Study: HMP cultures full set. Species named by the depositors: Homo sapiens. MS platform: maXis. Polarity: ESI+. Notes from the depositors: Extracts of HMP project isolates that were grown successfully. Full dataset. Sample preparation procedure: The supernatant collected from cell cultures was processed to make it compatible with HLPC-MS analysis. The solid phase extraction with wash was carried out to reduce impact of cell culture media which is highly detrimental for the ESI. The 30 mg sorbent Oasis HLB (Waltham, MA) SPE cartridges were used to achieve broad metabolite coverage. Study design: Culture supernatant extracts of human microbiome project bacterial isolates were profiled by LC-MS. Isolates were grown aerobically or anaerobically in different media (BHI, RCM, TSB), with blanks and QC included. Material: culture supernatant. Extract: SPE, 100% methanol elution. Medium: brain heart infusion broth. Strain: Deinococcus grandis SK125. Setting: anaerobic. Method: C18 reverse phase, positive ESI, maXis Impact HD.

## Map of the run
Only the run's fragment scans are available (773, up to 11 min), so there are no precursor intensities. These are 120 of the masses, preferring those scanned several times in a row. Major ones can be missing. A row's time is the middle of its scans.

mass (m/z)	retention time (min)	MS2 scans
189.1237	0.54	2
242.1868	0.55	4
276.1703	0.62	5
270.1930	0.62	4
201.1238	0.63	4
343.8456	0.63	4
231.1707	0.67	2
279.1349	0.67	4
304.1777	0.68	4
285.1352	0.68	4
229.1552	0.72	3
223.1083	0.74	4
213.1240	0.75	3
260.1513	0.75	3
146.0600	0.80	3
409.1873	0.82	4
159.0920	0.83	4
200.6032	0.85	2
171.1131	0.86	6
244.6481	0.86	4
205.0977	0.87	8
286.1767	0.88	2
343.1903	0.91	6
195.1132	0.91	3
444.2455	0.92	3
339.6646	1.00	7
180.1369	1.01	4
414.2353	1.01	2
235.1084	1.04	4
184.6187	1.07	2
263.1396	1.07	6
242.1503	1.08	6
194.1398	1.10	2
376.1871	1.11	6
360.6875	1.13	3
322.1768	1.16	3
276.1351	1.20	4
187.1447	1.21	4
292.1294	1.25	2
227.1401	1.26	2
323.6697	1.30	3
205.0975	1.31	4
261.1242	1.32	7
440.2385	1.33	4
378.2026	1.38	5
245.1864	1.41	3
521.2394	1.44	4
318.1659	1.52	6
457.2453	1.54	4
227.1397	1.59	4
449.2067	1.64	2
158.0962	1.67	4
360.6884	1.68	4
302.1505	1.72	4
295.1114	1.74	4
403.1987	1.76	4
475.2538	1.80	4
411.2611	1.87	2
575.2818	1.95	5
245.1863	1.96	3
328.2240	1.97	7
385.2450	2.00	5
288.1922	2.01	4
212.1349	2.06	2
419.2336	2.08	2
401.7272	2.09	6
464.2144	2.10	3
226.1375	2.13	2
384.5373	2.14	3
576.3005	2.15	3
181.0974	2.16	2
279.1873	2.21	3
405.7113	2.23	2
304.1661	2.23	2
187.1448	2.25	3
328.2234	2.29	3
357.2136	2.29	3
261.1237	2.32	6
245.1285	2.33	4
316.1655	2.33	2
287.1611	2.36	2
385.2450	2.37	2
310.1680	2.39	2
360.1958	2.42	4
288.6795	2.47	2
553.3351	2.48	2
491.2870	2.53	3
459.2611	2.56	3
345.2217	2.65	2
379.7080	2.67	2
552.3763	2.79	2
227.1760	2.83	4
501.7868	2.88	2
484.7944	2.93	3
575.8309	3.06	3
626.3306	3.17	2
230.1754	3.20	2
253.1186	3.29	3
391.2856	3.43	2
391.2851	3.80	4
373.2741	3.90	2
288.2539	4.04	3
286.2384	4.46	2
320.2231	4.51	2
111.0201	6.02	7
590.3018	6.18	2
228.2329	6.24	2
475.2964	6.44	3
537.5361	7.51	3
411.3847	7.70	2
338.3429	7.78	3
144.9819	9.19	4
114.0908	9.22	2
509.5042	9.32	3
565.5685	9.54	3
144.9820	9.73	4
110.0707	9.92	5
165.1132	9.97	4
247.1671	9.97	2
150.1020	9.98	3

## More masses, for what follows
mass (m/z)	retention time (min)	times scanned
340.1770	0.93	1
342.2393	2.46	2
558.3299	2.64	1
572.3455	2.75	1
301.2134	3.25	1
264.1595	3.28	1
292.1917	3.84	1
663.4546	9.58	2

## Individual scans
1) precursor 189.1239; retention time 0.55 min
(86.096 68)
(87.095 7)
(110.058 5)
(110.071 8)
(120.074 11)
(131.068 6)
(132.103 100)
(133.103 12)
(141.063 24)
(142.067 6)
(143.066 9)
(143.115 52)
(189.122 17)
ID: C8H16N2O3, seen as [M+H]+. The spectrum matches Gly-Leu, CC(C)CC(NC(=O)CN)C(=O)O (MSI level 2). No standard was run, so an isomer is possible.
Peak formulas, by exact mass:
86.096 = C5H12N+
189.122 = C8H17N2O3+ (precursor)

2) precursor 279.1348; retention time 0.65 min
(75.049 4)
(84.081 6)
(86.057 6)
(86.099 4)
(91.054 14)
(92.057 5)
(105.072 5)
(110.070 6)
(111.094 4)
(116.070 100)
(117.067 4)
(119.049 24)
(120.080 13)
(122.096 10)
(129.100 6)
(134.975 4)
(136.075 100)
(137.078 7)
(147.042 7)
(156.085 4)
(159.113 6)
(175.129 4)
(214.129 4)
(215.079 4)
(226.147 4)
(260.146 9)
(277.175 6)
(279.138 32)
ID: C14H18N2O4, [M+H]+: tyrosyl-proline or an isomer (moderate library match). NC(Cc1ccc(O)cc1)C(=O)N1CCCC1C(=O)O.
Peak formulas, by exact mass:
84.081 = C5H10N+
91.054 = C7H7+
116.070 = C5H10NO2+
119.049 = C8H7O+
136.075 = C8H10NO+
147.042 = C9H7O2+

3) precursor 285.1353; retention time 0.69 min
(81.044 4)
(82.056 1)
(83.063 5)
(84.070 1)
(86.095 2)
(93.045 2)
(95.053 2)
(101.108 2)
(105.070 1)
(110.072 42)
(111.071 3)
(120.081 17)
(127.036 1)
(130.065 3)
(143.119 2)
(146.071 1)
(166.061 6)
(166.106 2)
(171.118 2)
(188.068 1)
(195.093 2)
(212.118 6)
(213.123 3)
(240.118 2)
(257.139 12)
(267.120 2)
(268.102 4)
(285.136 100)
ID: [M+H]+ of C15H16N4O2; a weak lead is CYCLO(-HIS-PHE), O=C1NC(Cc2cnc[nH]2)C(=O)NC1Cc1ccccc1 or something close to it. (p = 0.68).
Peak formulas, by exact mass:
81.044 = C4H5N2+
86.095 = C5H12N+
93.045 = C5H5N2+
110.072 = C5H8N3+
130.065 = C9H8N+
166.061 = C7H8N3O2+
195.093 = C13H11N2+ (C2H6N2O2 lost)
212.118 = C13H14N3+ (C2H3NO2 lost)
257.139 = C14H17N4O+ (CO lost)
285.136 = C15H17N4O2+ (precursor)

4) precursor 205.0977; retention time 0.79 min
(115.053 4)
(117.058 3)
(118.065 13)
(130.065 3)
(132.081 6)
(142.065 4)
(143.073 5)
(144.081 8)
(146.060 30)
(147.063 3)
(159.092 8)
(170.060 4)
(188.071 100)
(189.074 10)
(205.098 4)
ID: [M+H]+, C11H12N2O2, c1[nH]c2ccccc2c1CC(N)C(=O)O, Tryptophan [level 2] The isomer O=C(O)CNCc1c[nH]c2ccccc12 fits about as well.
Peak formulas, by exact mass:
115.053 = C9H7+ (C2H6N2O2 lost)
118.065 = C8H8N+ (C3H5NO2 lost)
130.065 = C9H8N+ (C2H5NO2 lost)
132.081 = C9H10N+ (C2H3NO2 lost)
142.065 = C10H8N+ (CH5NO2 lost)
144.081 = C10H10N+ (CH3NO2 lost)
146.060 = C9H8NO+ (C2H5NO lost)
159.092 = C10H11N2+ (CH2O2 lost)
170.060 = C11H8NO+ (H2O + NH3 lost)
188.071 = C11H10NO2+ (NH3 lost)
205.098 = C11H13N2O2+ (precursor)

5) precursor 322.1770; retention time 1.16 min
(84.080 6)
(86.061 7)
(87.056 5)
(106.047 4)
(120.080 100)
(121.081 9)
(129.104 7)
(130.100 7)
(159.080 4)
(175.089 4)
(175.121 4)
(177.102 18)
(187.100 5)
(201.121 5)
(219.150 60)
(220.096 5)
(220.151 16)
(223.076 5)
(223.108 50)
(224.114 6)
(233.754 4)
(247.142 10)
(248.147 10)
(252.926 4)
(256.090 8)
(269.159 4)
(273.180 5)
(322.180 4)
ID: [M+H]+ of C16H23N3O4; probably Val-Phe-Gly, CC(C)C(N)C(=O)NC(Cc1ccccc1)C(=O)NCC(=O)O or a near isomer. (p = 0.75).
Peak formulas, by exact mass:
84.080 = C5H10N+
86.061 = C4H8NO+
159.080 = C11H11O+
177.102 = C10H13N2O+
219.150 = C13H19N2O+
220.096 = C12H14NO3+
223.108 = C11H15N2O3+ (C5H9NO lost)
247.142 = C14H19N2O2+ (C2H5NO2 lost)

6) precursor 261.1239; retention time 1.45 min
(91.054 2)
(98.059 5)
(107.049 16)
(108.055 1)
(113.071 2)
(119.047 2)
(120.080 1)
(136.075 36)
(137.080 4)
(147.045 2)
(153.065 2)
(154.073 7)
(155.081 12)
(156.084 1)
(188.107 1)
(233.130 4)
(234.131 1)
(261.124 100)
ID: [M+H]+ of C14H16N2O3. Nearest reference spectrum cyclo(tyrosyl-prolyl), O=C1C(Cc2ccc(O)cc2)N=C(O)C2CCCN12; the fit is partial, so an isomer is as likely.
Peak formulas, by exact mass:
91.054 = C7H7+
98.059 = C5H8NO+
107.049 = C7H7O+
113.071 = C5H9N2O+
136.075 = C8H10NO+
147.045 = C9H7O2+
153.065 = C7H9N2O2+
154.073 = C7H10N2O2+•
155.081 = C7H11N2O2+
188.107 = C12H14NO+ (C2H3NO2 lost)
261.124 = C14H17N2O3+ (precursor)

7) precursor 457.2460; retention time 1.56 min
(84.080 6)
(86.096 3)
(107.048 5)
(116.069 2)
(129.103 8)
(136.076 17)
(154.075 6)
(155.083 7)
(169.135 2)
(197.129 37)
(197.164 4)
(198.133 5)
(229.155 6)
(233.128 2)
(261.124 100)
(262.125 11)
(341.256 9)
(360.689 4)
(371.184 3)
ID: [M+H]+ of C24H32N4O5; a weak lead is Mabetailiamide, CC(C)C1NC(=O)C2CCCN2C(=O)C(Cc2ccc(O)cc2)NC(=O)C2CCCN2C1=O or something close to it. (p = 0.58). Class: Carboxylic acids and derivatives.
Peak formulas, by exact mass:
84.080 = C5H10N+
107.048 = C7H7O+
129.103 = C6H13N2O+
136.076 = C8H10NO+
197.129 = C10H17N2O2+
229.155 = C11H21N2O3+
261.124 = C14H17N2O3+
341.256 = C22H33N2O+

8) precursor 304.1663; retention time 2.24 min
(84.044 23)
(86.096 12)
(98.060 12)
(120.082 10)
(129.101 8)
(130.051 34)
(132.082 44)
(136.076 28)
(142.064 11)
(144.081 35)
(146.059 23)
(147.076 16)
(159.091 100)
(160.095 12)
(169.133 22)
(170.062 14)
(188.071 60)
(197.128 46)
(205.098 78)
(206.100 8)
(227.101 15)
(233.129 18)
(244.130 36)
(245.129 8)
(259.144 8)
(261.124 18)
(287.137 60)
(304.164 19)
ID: [M+H]+ of C16H21N3O3; probably Val-trp, CC(C)C(N)C(=O)NC(Cc1c[nH]c2ccccc12)C(=O)O or a near isomer. (p = 0.82). Class: Carboxylic acids and derivatives.
Candidates for C16H21N3O3 [M+H]+, with the chance of each:
Val-trp, CC(C)C(N)C(=O)NC(Cc1c[nH]c2ccccc12)C(=O)O 35%
tryptophylvaline, CC(C)C(NC(=O)C(N)Cc1c[nH]c2ccccc12)C(=O)O 21%
2-(2-aminopentanoylamino)-3-(1H-indol-3-yl)propanoic acid, CCCC(N)C(=O)NC(Cc1c[nH]c2ccccc12)C(=O)O 9%
none of these 35%
Peak formulas, by exact mass:
84.044 = C4H6NO+
86.096 = C5H12N+
98.060 = C5H8NO+
129.101 = C6H13N2O+
130.051 = C8H6N2+•
136.076 = C8H10NO+
142.064 = C10H8N+
144.081 = C10H10N+
146.059 = C9H8NO+
147.076 = C5H11N2O3+
159.091 = C10H11N2+
169.133 = C9H17N2O+
188.071 = C11H10NO2+
197.128 = C10H17N2O2+
205.098 = C11H13N2O2+ (C5H9NO lost)
233.129 = C13H17N2O2+ (C3H5NO lost)
245.129 = C14H17N2O2+ (C2H5NO lost)
259.144 = C15H19N2O2+ (CH3NO lost)
261.124 = C14H17N2O3+ (C2H5N lost)
287.137 = C16H19N2O3+ (NH3 lost)
304.164 = C16H22N3O3+ (precursor)

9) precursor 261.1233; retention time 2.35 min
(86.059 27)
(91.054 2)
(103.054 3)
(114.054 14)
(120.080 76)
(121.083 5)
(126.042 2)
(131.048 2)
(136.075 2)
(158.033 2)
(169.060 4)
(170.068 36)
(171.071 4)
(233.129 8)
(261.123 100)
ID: Level 3: C14H16N2O3 | [M+H]+ | cyclo(Phe-4-Hyp) or isomer | O=C1NC(Cc2ccccc2)C(=O)N2CC(O)CC12.
Peak formulas, by exact mass:
103.054 = C8H7+
114.054 = C5H8NO2+
131.048 = C9H7O+
170.068 = C7H10N2O3+•
233.129 = C13H17N2O2+ (CO lost)
261.123 = C14H17N2O3+ (precursor)

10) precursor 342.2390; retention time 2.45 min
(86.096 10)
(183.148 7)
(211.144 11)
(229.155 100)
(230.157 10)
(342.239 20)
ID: [M+H]+, C17H31N3O4, CCC(C)C(NC(=O)C1CCCN1C(=O)C(N)C(C)CC)C(=O)O, diprotin A [level 2] No standard was run, so an isomer is possible.
Peak formulas, by exact mass:
86.096 = C5H12N+
183.148 = C10H19N2O+
211.144 = C11H19N2O2+
229.155 = C11H21N2O3+
342.239 = C17H32N3O4+ (precursor)

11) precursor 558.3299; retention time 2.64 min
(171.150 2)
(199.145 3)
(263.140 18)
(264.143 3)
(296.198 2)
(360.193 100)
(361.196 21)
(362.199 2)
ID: [M+H]+ of C29H43N5O6; probably CC(C)C(N)C(=O)NC(C(=O)N1CCCC1C(=O)N1CCCC1C(=O)NC(Cc1ccccc1)C(=O)O)C(C)C or a near isomer. (p = 0.78). Class: Polypeptides.
Peak formulas, by exact mass:
263.140 = C14H19N2O3+
360.193 = C19H26N3O4+

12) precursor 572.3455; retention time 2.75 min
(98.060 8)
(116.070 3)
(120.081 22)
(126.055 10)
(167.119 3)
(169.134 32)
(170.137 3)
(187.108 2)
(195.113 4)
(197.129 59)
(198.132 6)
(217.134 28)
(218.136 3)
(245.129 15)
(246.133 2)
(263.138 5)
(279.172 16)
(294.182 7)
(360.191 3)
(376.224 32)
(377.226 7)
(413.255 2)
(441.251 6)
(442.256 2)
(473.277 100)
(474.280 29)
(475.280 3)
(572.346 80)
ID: [M+H]+ of C30H45N5O6; a weak lead is CC(C)CC(NC(=O)C(Cc1ccccc1)NC(=O)C1CCCN1C(=O)C1CCCN1C(=O)C(N)C(C)C)C(=O)O or something close to it. (p = 0.56).
Peak formulas, by exact mass:
98.060 = C5H8NO+
126.055 = C6H8NO2+
169.134 = C9H17N2O+
195.113 = C10H15N2O2+
197.129 = C10H17N2O2+
217.134 = C13H17N2O+
245.129 = C14H17N2O2+
263.138 = C14H19N2O3+
572.346 = C30H46N5O6+ (precursor)

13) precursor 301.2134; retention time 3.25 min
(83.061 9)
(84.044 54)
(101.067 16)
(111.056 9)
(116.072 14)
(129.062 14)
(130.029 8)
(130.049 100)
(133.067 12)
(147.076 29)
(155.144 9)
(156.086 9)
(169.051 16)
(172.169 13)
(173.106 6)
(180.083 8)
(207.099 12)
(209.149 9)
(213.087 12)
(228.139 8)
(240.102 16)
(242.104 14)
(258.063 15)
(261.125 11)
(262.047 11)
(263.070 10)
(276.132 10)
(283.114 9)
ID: [M+H]+ of C15H28N2O4; probably Gln-C10:0, CCCCCCCCCC(=O)NC(CCC(N)=O)C(=O)O or a near isomer. (p = 0.75).
Candidates for C15H28N2O4 [M+H]+, with the chance of each:
Gln-C10:0, CCCCCCCCCC(=O)NC(CCC(N)=O)C(=O)O 22%
none of these 78%
Peak formulas, by exact mass:
83.061 = C4H7N2+
84.044 = C4H6NO+
111.056 = C5H7N2O+
130.049 = C5H8NO3+
147.076 = C5H11N2O3+
172.169 = C10H22NO+
209.149 = C8H21N2O4+ (C7H8 lost)

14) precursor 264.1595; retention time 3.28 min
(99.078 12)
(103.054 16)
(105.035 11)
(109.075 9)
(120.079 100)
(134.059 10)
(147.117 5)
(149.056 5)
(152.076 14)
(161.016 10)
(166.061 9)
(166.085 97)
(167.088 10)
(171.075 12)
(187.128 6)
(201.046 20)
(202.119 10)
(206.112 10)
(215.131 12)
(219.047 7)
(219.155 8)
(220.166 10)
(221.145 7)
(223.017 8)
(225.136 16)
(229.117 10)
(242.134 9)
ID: [M+H]+ of C15H21NO3; a weak lead is Phe-C6:0, CCCCCC(=O)NC(Cc1ccccc1)C(=O)O or something close to it. (p = 0.58).
Candidates for C15H21NO3 [M+H]+, with the chance of each:
Phe-C6:0, CCCCCC(=O)NC(Cc1ccccc1)C(=O)O 42%
2-(4-methylpentanoylamino)-3-phenylpropanoic acid, CC(C)CCC(=O)NC(Cc1ccccc1)C(=O)O 19%
none of these 39%
Peak formulas, by exact mass:
103.054 = C8H7+
134.059 = C8H8NO+
147.117 = C11H15+
166.085 = C9H12NO2+ (C6H10O lost)
215.131 = C14H17NO+•
225.136 = C12H19NO3+•

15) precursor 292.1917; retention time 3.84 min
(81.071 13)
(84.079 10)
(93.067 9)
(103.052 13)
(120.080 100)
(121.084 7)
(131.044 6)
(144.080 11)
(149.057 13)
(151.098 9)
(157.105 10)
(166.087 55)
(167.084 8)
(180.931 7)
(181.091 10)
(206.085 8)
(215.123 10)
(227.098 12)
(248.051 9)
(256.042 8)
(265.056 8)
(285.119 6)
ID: Tentatively Phe-C8:0, CCCCCCCC(=O)NC(Cc1ccccc1)C(=O)O (C17H25NO3, [M+H]+). (p = 0.52).
Candidates for C17H25NO3 [M+H]+, with the chance of each:
Phe-C8:0, CCCCCCCC(=O)NC(Cc1ccccc1)C(=O)O 52%
none of these 48%
Peak formulas, by exact mass:
81.071 = C6H9+
144.080 = C10H10N+
166.087 = C9H12NO2+

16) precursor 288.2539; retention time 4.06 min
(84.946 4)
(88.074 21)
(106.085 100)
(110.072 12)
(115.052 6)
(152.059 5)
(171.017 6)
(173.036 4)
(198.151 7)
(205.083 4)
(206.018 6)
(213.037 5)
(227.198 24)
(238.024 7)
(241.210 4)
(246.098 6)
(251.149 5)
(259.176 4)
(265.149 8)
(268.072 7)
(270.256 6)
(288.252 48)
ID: [M+H]+ of C16H33NO3; a weak lead is Lauryl diethanolamide, CCCCCCCCCCCC(=O)N(CCO)CCO or something close to it. A better scan would help confirm this. (p = 0.57).
Peak formulas, by exact mass:
106.085 = C4H12NO2+
288.252 = C16H34NO3+ (precursor)

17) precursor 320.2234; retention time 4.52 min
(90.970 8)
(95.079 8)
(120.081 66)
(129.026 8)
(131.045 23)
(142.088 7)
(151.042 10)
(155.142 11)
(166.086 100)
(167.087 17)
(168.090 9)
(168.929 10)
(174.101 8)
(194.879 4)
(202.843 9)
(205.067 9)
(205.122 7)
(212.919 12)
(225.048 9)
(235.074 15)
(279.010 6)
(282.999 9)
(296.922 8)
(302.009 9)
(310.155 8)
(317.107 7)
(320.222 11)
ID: [M+H]+ of C19H29NO3; probably Phe-C10:0, CCCCCCCCCC(=O)NC(Cc1ccccc1)C(=O)O or a near isomer. (p = 0.75).
Candidates for C19H29NO3 [M+H]+, with the chance of each:
Phe-C10:0, CCCCCCCCCC(=O)NC(Cc1ccccc1)C(=O)O 43%
2-(3,7-dimethyloctanoylamino)-3-phenylpropanoic acid, CC(C)CCCC(C)CC(=O)NC(Cc1ccccc1)C(=O)O 8%
none of these 49%
Peak formulas, by exact mass:
155.142 = C10H19O+
166.086 = C9H12NO2+
205.122 = C13H17O2+
320.222 = C19H30NO3+ (precursor)

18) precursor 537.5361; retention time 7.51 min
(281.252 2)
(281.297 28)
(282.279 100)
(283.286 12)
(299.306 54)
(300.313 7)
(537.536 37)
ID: [M+H]+ of C34H68N2O2; a weak lead is N-[2-(hexadecanoylamino)ethyl]hexadecanamide, CCCCCCCCCCCCCCCC(=O)NCCNC(=O)CCCCCCCCCCCCCCC or something close to it. (p = 0.68).
Peak formulas, by exact mass:
282.279 = C18H36NO+
299.306 = C18H39N2O+
537.536 = C34H69N2O2+ (precursor)

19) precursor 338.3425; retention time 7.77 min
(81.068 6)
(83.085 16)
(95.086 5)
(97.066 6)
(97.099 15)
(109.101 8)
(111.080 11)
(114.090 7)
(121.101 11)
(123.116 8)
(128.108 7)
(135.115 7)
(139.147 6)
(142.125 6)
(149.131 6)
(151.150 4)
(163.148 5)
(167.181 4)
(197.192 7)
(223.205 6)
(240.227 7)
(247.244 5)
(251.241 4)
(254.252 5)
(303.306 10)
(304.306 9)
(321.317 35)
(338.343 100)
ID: Tentatively the lipid FA 22:1 amide (C22H43NO, [M+H]+).

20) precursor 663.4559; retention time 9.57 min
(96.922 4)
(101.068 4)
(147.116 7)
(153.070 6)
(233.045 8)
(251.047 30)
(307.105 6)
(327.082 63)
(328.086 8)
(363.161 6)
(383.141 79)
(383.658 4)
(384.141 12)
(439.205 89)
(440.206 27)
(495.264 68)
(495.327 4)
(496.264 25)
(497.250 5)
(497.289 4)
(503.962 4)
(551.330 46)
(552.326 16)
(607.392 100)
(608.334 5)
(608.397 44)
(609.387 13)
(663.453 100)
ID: Level 3: C42H63O4P | [M+H]+ | Tris(2,4-di-tert-butylphenyl)phosphate or isomer | CC(C)(C)c1ccc(OP(=O)(Oc2ccc(C(C)(C)C)cc2C(C)(C)C)Oc2ccc(C(C)(C)C)cc2C(C)(C)C)c(C(C)(C)C)c1.
Peak formulas, by exact mass:
383.141 = C22H24O4P+
439.205 = C26H32O4P+
495.264 = C30H40O4P+
551.330 = C34H48O4P+
607.392 = C38H56O4P+ (C4H8 lost)
663.453 = C42H64O4P+ (precursor)

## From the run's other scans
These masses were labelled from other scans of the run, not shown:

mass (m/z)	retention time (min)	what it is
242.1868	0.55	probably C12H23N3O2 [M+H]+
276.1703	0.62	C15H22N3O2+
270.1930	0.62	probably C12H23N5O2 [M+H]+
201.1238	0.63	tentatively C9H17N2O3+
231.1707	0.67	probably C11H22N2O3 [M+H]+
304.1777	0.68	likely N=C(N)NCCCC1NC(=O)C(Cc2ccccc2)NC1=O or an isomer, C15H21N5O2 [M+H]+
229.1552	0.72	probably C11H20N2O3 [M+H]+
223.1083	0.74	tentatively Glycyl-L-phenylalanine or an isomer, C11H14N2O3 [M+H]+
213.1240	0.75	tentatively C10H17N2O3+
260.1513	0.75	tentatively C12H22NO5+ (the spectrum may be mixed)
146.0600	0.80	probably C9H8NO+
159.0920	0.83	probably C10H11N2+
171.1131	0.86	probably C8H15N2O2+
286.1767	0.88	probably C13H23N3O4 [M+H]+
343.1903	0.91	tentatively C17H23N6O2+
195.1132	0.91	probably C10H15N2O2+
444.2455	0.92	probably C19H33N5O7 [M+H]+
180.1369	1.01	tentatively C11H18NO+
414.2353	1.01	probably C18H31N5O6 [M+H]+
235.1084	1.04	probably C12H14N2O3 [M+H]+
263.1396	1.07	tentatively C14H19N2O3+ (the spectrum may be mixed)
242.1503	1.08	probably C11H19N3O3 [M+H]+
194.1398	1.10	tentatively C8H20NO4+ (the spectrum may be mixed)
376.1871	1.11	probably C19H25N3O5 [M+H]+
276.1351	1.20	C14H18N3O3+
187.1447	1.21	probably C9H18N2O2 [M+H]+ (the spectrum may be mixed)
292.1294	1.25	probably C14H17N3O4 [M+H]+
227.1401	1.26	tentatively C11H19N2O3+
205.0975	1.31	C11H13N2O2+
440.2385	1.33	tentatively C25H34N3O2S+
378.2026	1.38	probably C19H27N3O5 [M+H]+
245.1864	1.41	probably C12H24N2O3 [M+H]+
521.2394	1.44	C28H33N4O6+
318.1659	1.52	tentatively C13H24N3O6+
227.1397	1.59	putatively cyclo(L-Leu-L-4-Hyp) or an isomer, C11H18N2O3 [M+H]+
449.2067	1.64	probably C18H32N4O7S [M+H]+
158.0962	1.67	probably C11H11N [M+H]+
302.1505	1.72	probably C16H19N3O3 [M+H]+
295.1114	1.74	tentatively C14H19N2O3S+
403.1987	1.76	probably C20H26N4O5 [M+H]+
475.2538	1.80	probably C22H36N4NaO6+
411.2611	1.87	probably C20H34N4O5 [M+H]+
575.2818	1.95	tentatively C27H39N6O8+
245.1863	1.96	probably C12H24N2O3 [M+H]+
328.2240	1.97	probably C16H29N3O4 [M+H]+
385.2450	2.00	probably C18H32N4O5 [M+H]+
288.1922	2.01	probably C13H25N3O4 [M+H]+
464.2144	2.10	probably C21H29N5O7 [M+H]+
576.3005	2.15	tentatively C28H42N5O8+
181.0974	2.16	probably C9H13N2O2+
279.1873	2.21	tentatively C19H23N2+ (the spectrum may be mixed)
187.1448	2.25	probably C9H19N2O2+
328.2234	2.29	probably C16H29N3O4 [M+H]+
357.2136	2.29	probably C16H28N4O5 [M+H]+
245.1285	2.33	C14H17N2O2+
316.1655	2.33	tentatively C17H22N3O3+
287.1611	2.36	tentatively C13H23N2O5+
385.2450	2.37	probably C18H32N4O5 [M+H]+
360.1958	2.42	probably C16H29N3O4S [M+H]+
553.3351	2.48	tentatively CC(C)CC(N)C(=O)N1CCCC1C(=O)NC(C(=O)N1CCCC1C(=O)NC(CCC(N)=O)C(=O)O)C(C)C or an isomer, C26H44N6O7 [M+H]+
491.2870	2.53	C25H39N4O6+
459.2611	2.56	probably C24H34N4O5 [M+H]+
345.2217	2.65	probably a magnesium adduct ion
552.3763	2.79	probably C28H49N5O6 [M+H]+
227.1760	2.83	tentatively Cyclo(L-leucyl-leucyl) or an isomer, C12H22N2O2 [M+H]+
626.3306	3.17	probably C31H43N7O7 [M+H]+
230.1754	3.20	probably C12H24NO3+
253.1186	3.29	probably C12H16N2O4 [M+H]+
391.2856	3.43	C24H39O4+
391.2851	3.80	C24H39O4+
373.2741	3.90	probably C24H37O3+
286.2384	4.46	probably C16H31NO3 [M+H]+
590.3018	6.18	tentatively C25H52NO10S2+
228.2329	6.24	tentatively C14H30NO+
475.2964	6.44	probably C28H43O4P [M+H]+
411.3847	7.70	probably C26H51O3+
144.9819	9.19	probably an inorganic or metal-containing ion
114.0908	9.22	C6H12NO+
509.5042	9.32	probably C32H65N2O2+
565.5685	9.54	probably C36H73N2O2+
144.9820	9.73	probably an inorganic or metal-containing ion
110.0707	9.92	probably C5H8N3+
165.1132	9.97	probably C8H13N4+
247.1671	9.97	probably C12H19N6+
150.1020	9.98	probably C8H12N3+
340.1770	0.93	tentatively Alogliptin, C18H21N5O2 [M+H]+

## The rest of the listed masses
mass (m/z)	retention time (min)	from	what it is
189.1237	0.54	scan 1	putatively Gly-Leu or an isomer, C8H16N2O3 [M+H]+
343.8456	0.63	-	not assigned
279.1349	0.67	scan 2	tentatively tyrosyl-proline or an isomer, C14H18N2O4 [M+H]+
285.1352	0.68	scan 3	tentatively CYCLO(-HIS-PHE) or an isomer, C15H16N4O2 [M+H]+
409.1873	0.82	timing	probably [2M+H]+ of the molecule that gives 205.0977 (putatively Tryptophan or an isomer)
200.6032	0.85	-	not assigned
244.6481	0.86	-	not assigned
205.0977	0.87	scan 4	putatively Tryptophan or an isomer, C11H12N2O2 [M+H]+
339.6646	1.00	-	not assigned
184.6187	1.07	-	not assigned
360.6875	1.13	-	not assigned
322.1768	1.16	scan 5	likely Val-Phe-Gly or an isomer, C16H23N3O4 [M+H]+
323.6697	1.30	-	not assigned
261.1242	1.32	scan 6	tentatively cyclo(tyrosyl-prolyl) or an isomer, C14H16N2O3 [M+H]+
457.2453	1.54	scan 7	tentatively Mabetailiamide or an isomer, C24H32N4O5 [M+H]+
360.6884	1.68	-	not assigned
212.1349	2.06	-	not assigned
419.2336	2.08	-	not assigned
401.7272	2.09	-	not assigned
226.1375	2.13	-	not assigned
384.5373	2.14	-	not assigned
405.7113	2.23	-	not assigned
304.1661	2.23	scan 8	likely Val-trp or an isomer, C16H21N3O3 [M+H]+
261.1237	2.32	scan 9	tentatively cyclo(Phe-4-Hyp) or an isomer, C14H16N2O3 [M+H]+
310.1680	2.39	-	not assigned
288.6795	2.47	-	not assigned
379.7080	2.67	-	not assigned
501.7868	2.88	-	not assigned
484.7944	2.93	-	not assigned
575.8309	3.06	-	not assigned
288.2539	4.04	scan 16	tentatively Lauryl diethanolamide or an isomer, C16H33NO3 [M+H]+, usually a lab contaminant
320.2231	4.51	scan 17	likely Phe-C10:0 or an isomer, C19H29NO3 [M+H]+
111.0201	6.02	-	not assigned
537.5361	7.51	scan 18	tentatively N-[2-(hexadecanoylamino)ethyl]hexadecanamide or an isomer, C34H68N2O2 [M+H]+, usually a lab contaminant
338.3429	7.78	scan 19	tentatively FA 22:1 amide, C22H43NO [M+H]+, usually a lab contaminant
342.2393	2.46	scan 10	putatively diprotin A or an isomer, C17H31N3O4 [M+H]+
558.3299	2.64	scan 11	likely CC(C)C(N)C(=O)NC(C(=O)N1CCCC1C(=O)N1CCCC1C(=O)NC(Cc1ccccc1)C(=O)O)C(C)C or an isomer, C29H43N5O6 [M+H]+
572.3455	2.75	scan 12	tentatively CC(C)CC(NC(=O)C(Cc1ccccc1)NC(=O)C1CCCN1C(=O)C1CCCN1C(=O)C(N)C(C)C)C(=O)O or an isomer, C30H45N5O6 [M+H]+
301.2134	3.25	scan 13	likely Gln-C10:0 or an isomer, C15H28N2O4 [M+H]+
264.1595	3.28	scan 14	tentatively Phe-C6:0 or an isomer, C15H21NO3 [M+H]+
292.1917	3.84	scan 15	tentatively Phe-C8:0, C17H25NO3 [M+H]+
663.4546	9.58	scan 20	tentatively Tris(2,4-di-tert-butylphenyl)phosphate or an isomer, C42H63O4P [M+H]+, usually a lab contaminant

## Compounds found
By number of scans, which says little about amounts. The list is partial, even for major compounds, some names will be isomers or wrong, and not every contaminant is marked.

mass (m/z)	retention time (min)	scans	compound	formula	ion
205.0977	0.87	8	putatively Tryptophan or an isomer	C11H12N2O2	[M+H]+
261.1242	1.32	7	tentatively cyclo(tyrosyl-prolyl) or an isomer	C14H16N2O3	[M+H]+
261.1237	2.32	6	tentatively cyclo(Phe-4-Hyp) or an isomer	C14H16N2O3	[M+H]+
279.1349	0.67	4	tentatively tyrosyl-proline or an isomer	C14H18N2O4	[M+H]+
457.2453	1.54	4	tentatively Mabetailiamide or an isomer	C24H32N4O5	[M+H]+
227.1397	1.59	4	putatively cyclo(L-Leu-L-4-Hyp) or an isomer	C11H18N2O3	[M+H]+
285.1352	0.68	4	tentatively CYCLO(-HIS-PHE) or an isomer	C15H16N4O2	[M+H]+
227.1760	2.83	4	tentatively Cyclo(L-leucyl-leucyl) or an isomer	C12H22N2O2	[M+H]+
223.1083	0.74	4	tentatively Glycyl-L-phenylalanine or an isomer	C11H14N2O3	[M+H]+
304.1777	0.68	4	likely N=C(N)NCCCC1NC(=O)C(Cc2ccccc2)NC1=O or an isomer	C15H21N5O2	[M+H]+
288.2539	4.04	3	tentatively Lauryl diethanolamide or an isomer, usually a lab contaminant	C16H33NO3	[M+H]+
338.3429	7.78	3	tentatively FA 22:1 amide, usually a lab contaminant	C22H43NO	[M+H]+
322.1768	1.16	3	likely Val-Phe-Gly or an isomer	C16H23N3O4	[M+H]+
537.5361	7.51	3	tentatively N-[2-(hexadecanoylamino)ethyl]hexadecanamide or an isomer, usually a lab contaminant	C34H68N2O2	[M+H]+
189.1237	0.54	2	putatively Gly-Leu or an isomer	C8H16N2O3	[M+H]+
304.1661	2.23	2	likely Val-trp or an isomer	C16H21N3O3	[M+H]+
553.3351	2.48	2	tentatively CC(C)CC(N)C(=O)N1CCCC1C(=O)NC(C(=O)N1CCCC1C(=O)NC(CCC(N)=O)C(=O)O)C(C)C or an isomer	C26H44N6O7	[M+H]+
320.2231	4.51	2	likely Phe-C10:0 or an isomer	C19H29NO3	[M+H]+
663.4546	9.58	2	tentatively Tris(2,4-di-tert-butylphenyl)phosphate or an isomer, usually a lab contaminant	C42H63O4P	[M+H]+
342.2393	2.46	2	putatively diprotin A or an isomer	C17H31N3O4	[M+H]+
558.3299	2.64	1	likely CC(C)C(N)C(=O)NC(C(=O)N1CCCC1C(=O)N1CCCC1C(=O)NC(Cc1ccccc1)C(=O)O)C(C)C or an isomer	C29H43N5O6	[M+H]+
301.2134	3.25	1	likely Gln-C10:0 or an isomer	C15H28N2O4	[M+H]+
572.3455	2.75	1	tentatively CC(C)CC(NC(=O)C(Cc1ccccc1)NC(=O)C1CCCN1C(=O)C1CCCN1C(=O)C(N)C(C)C)C(=O)O or an isomer	C30H45N5O6	[M+H]+
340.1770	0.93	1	tentatively Alogliptin	C18H21N5O2	[M+H]+
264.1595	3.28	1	tentatively Phe-C6:0 or an isomer	C15H21NO3	[M+H]+
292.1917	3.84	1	tentatively Phe-C8:0	C17H25NO3	[M+H]+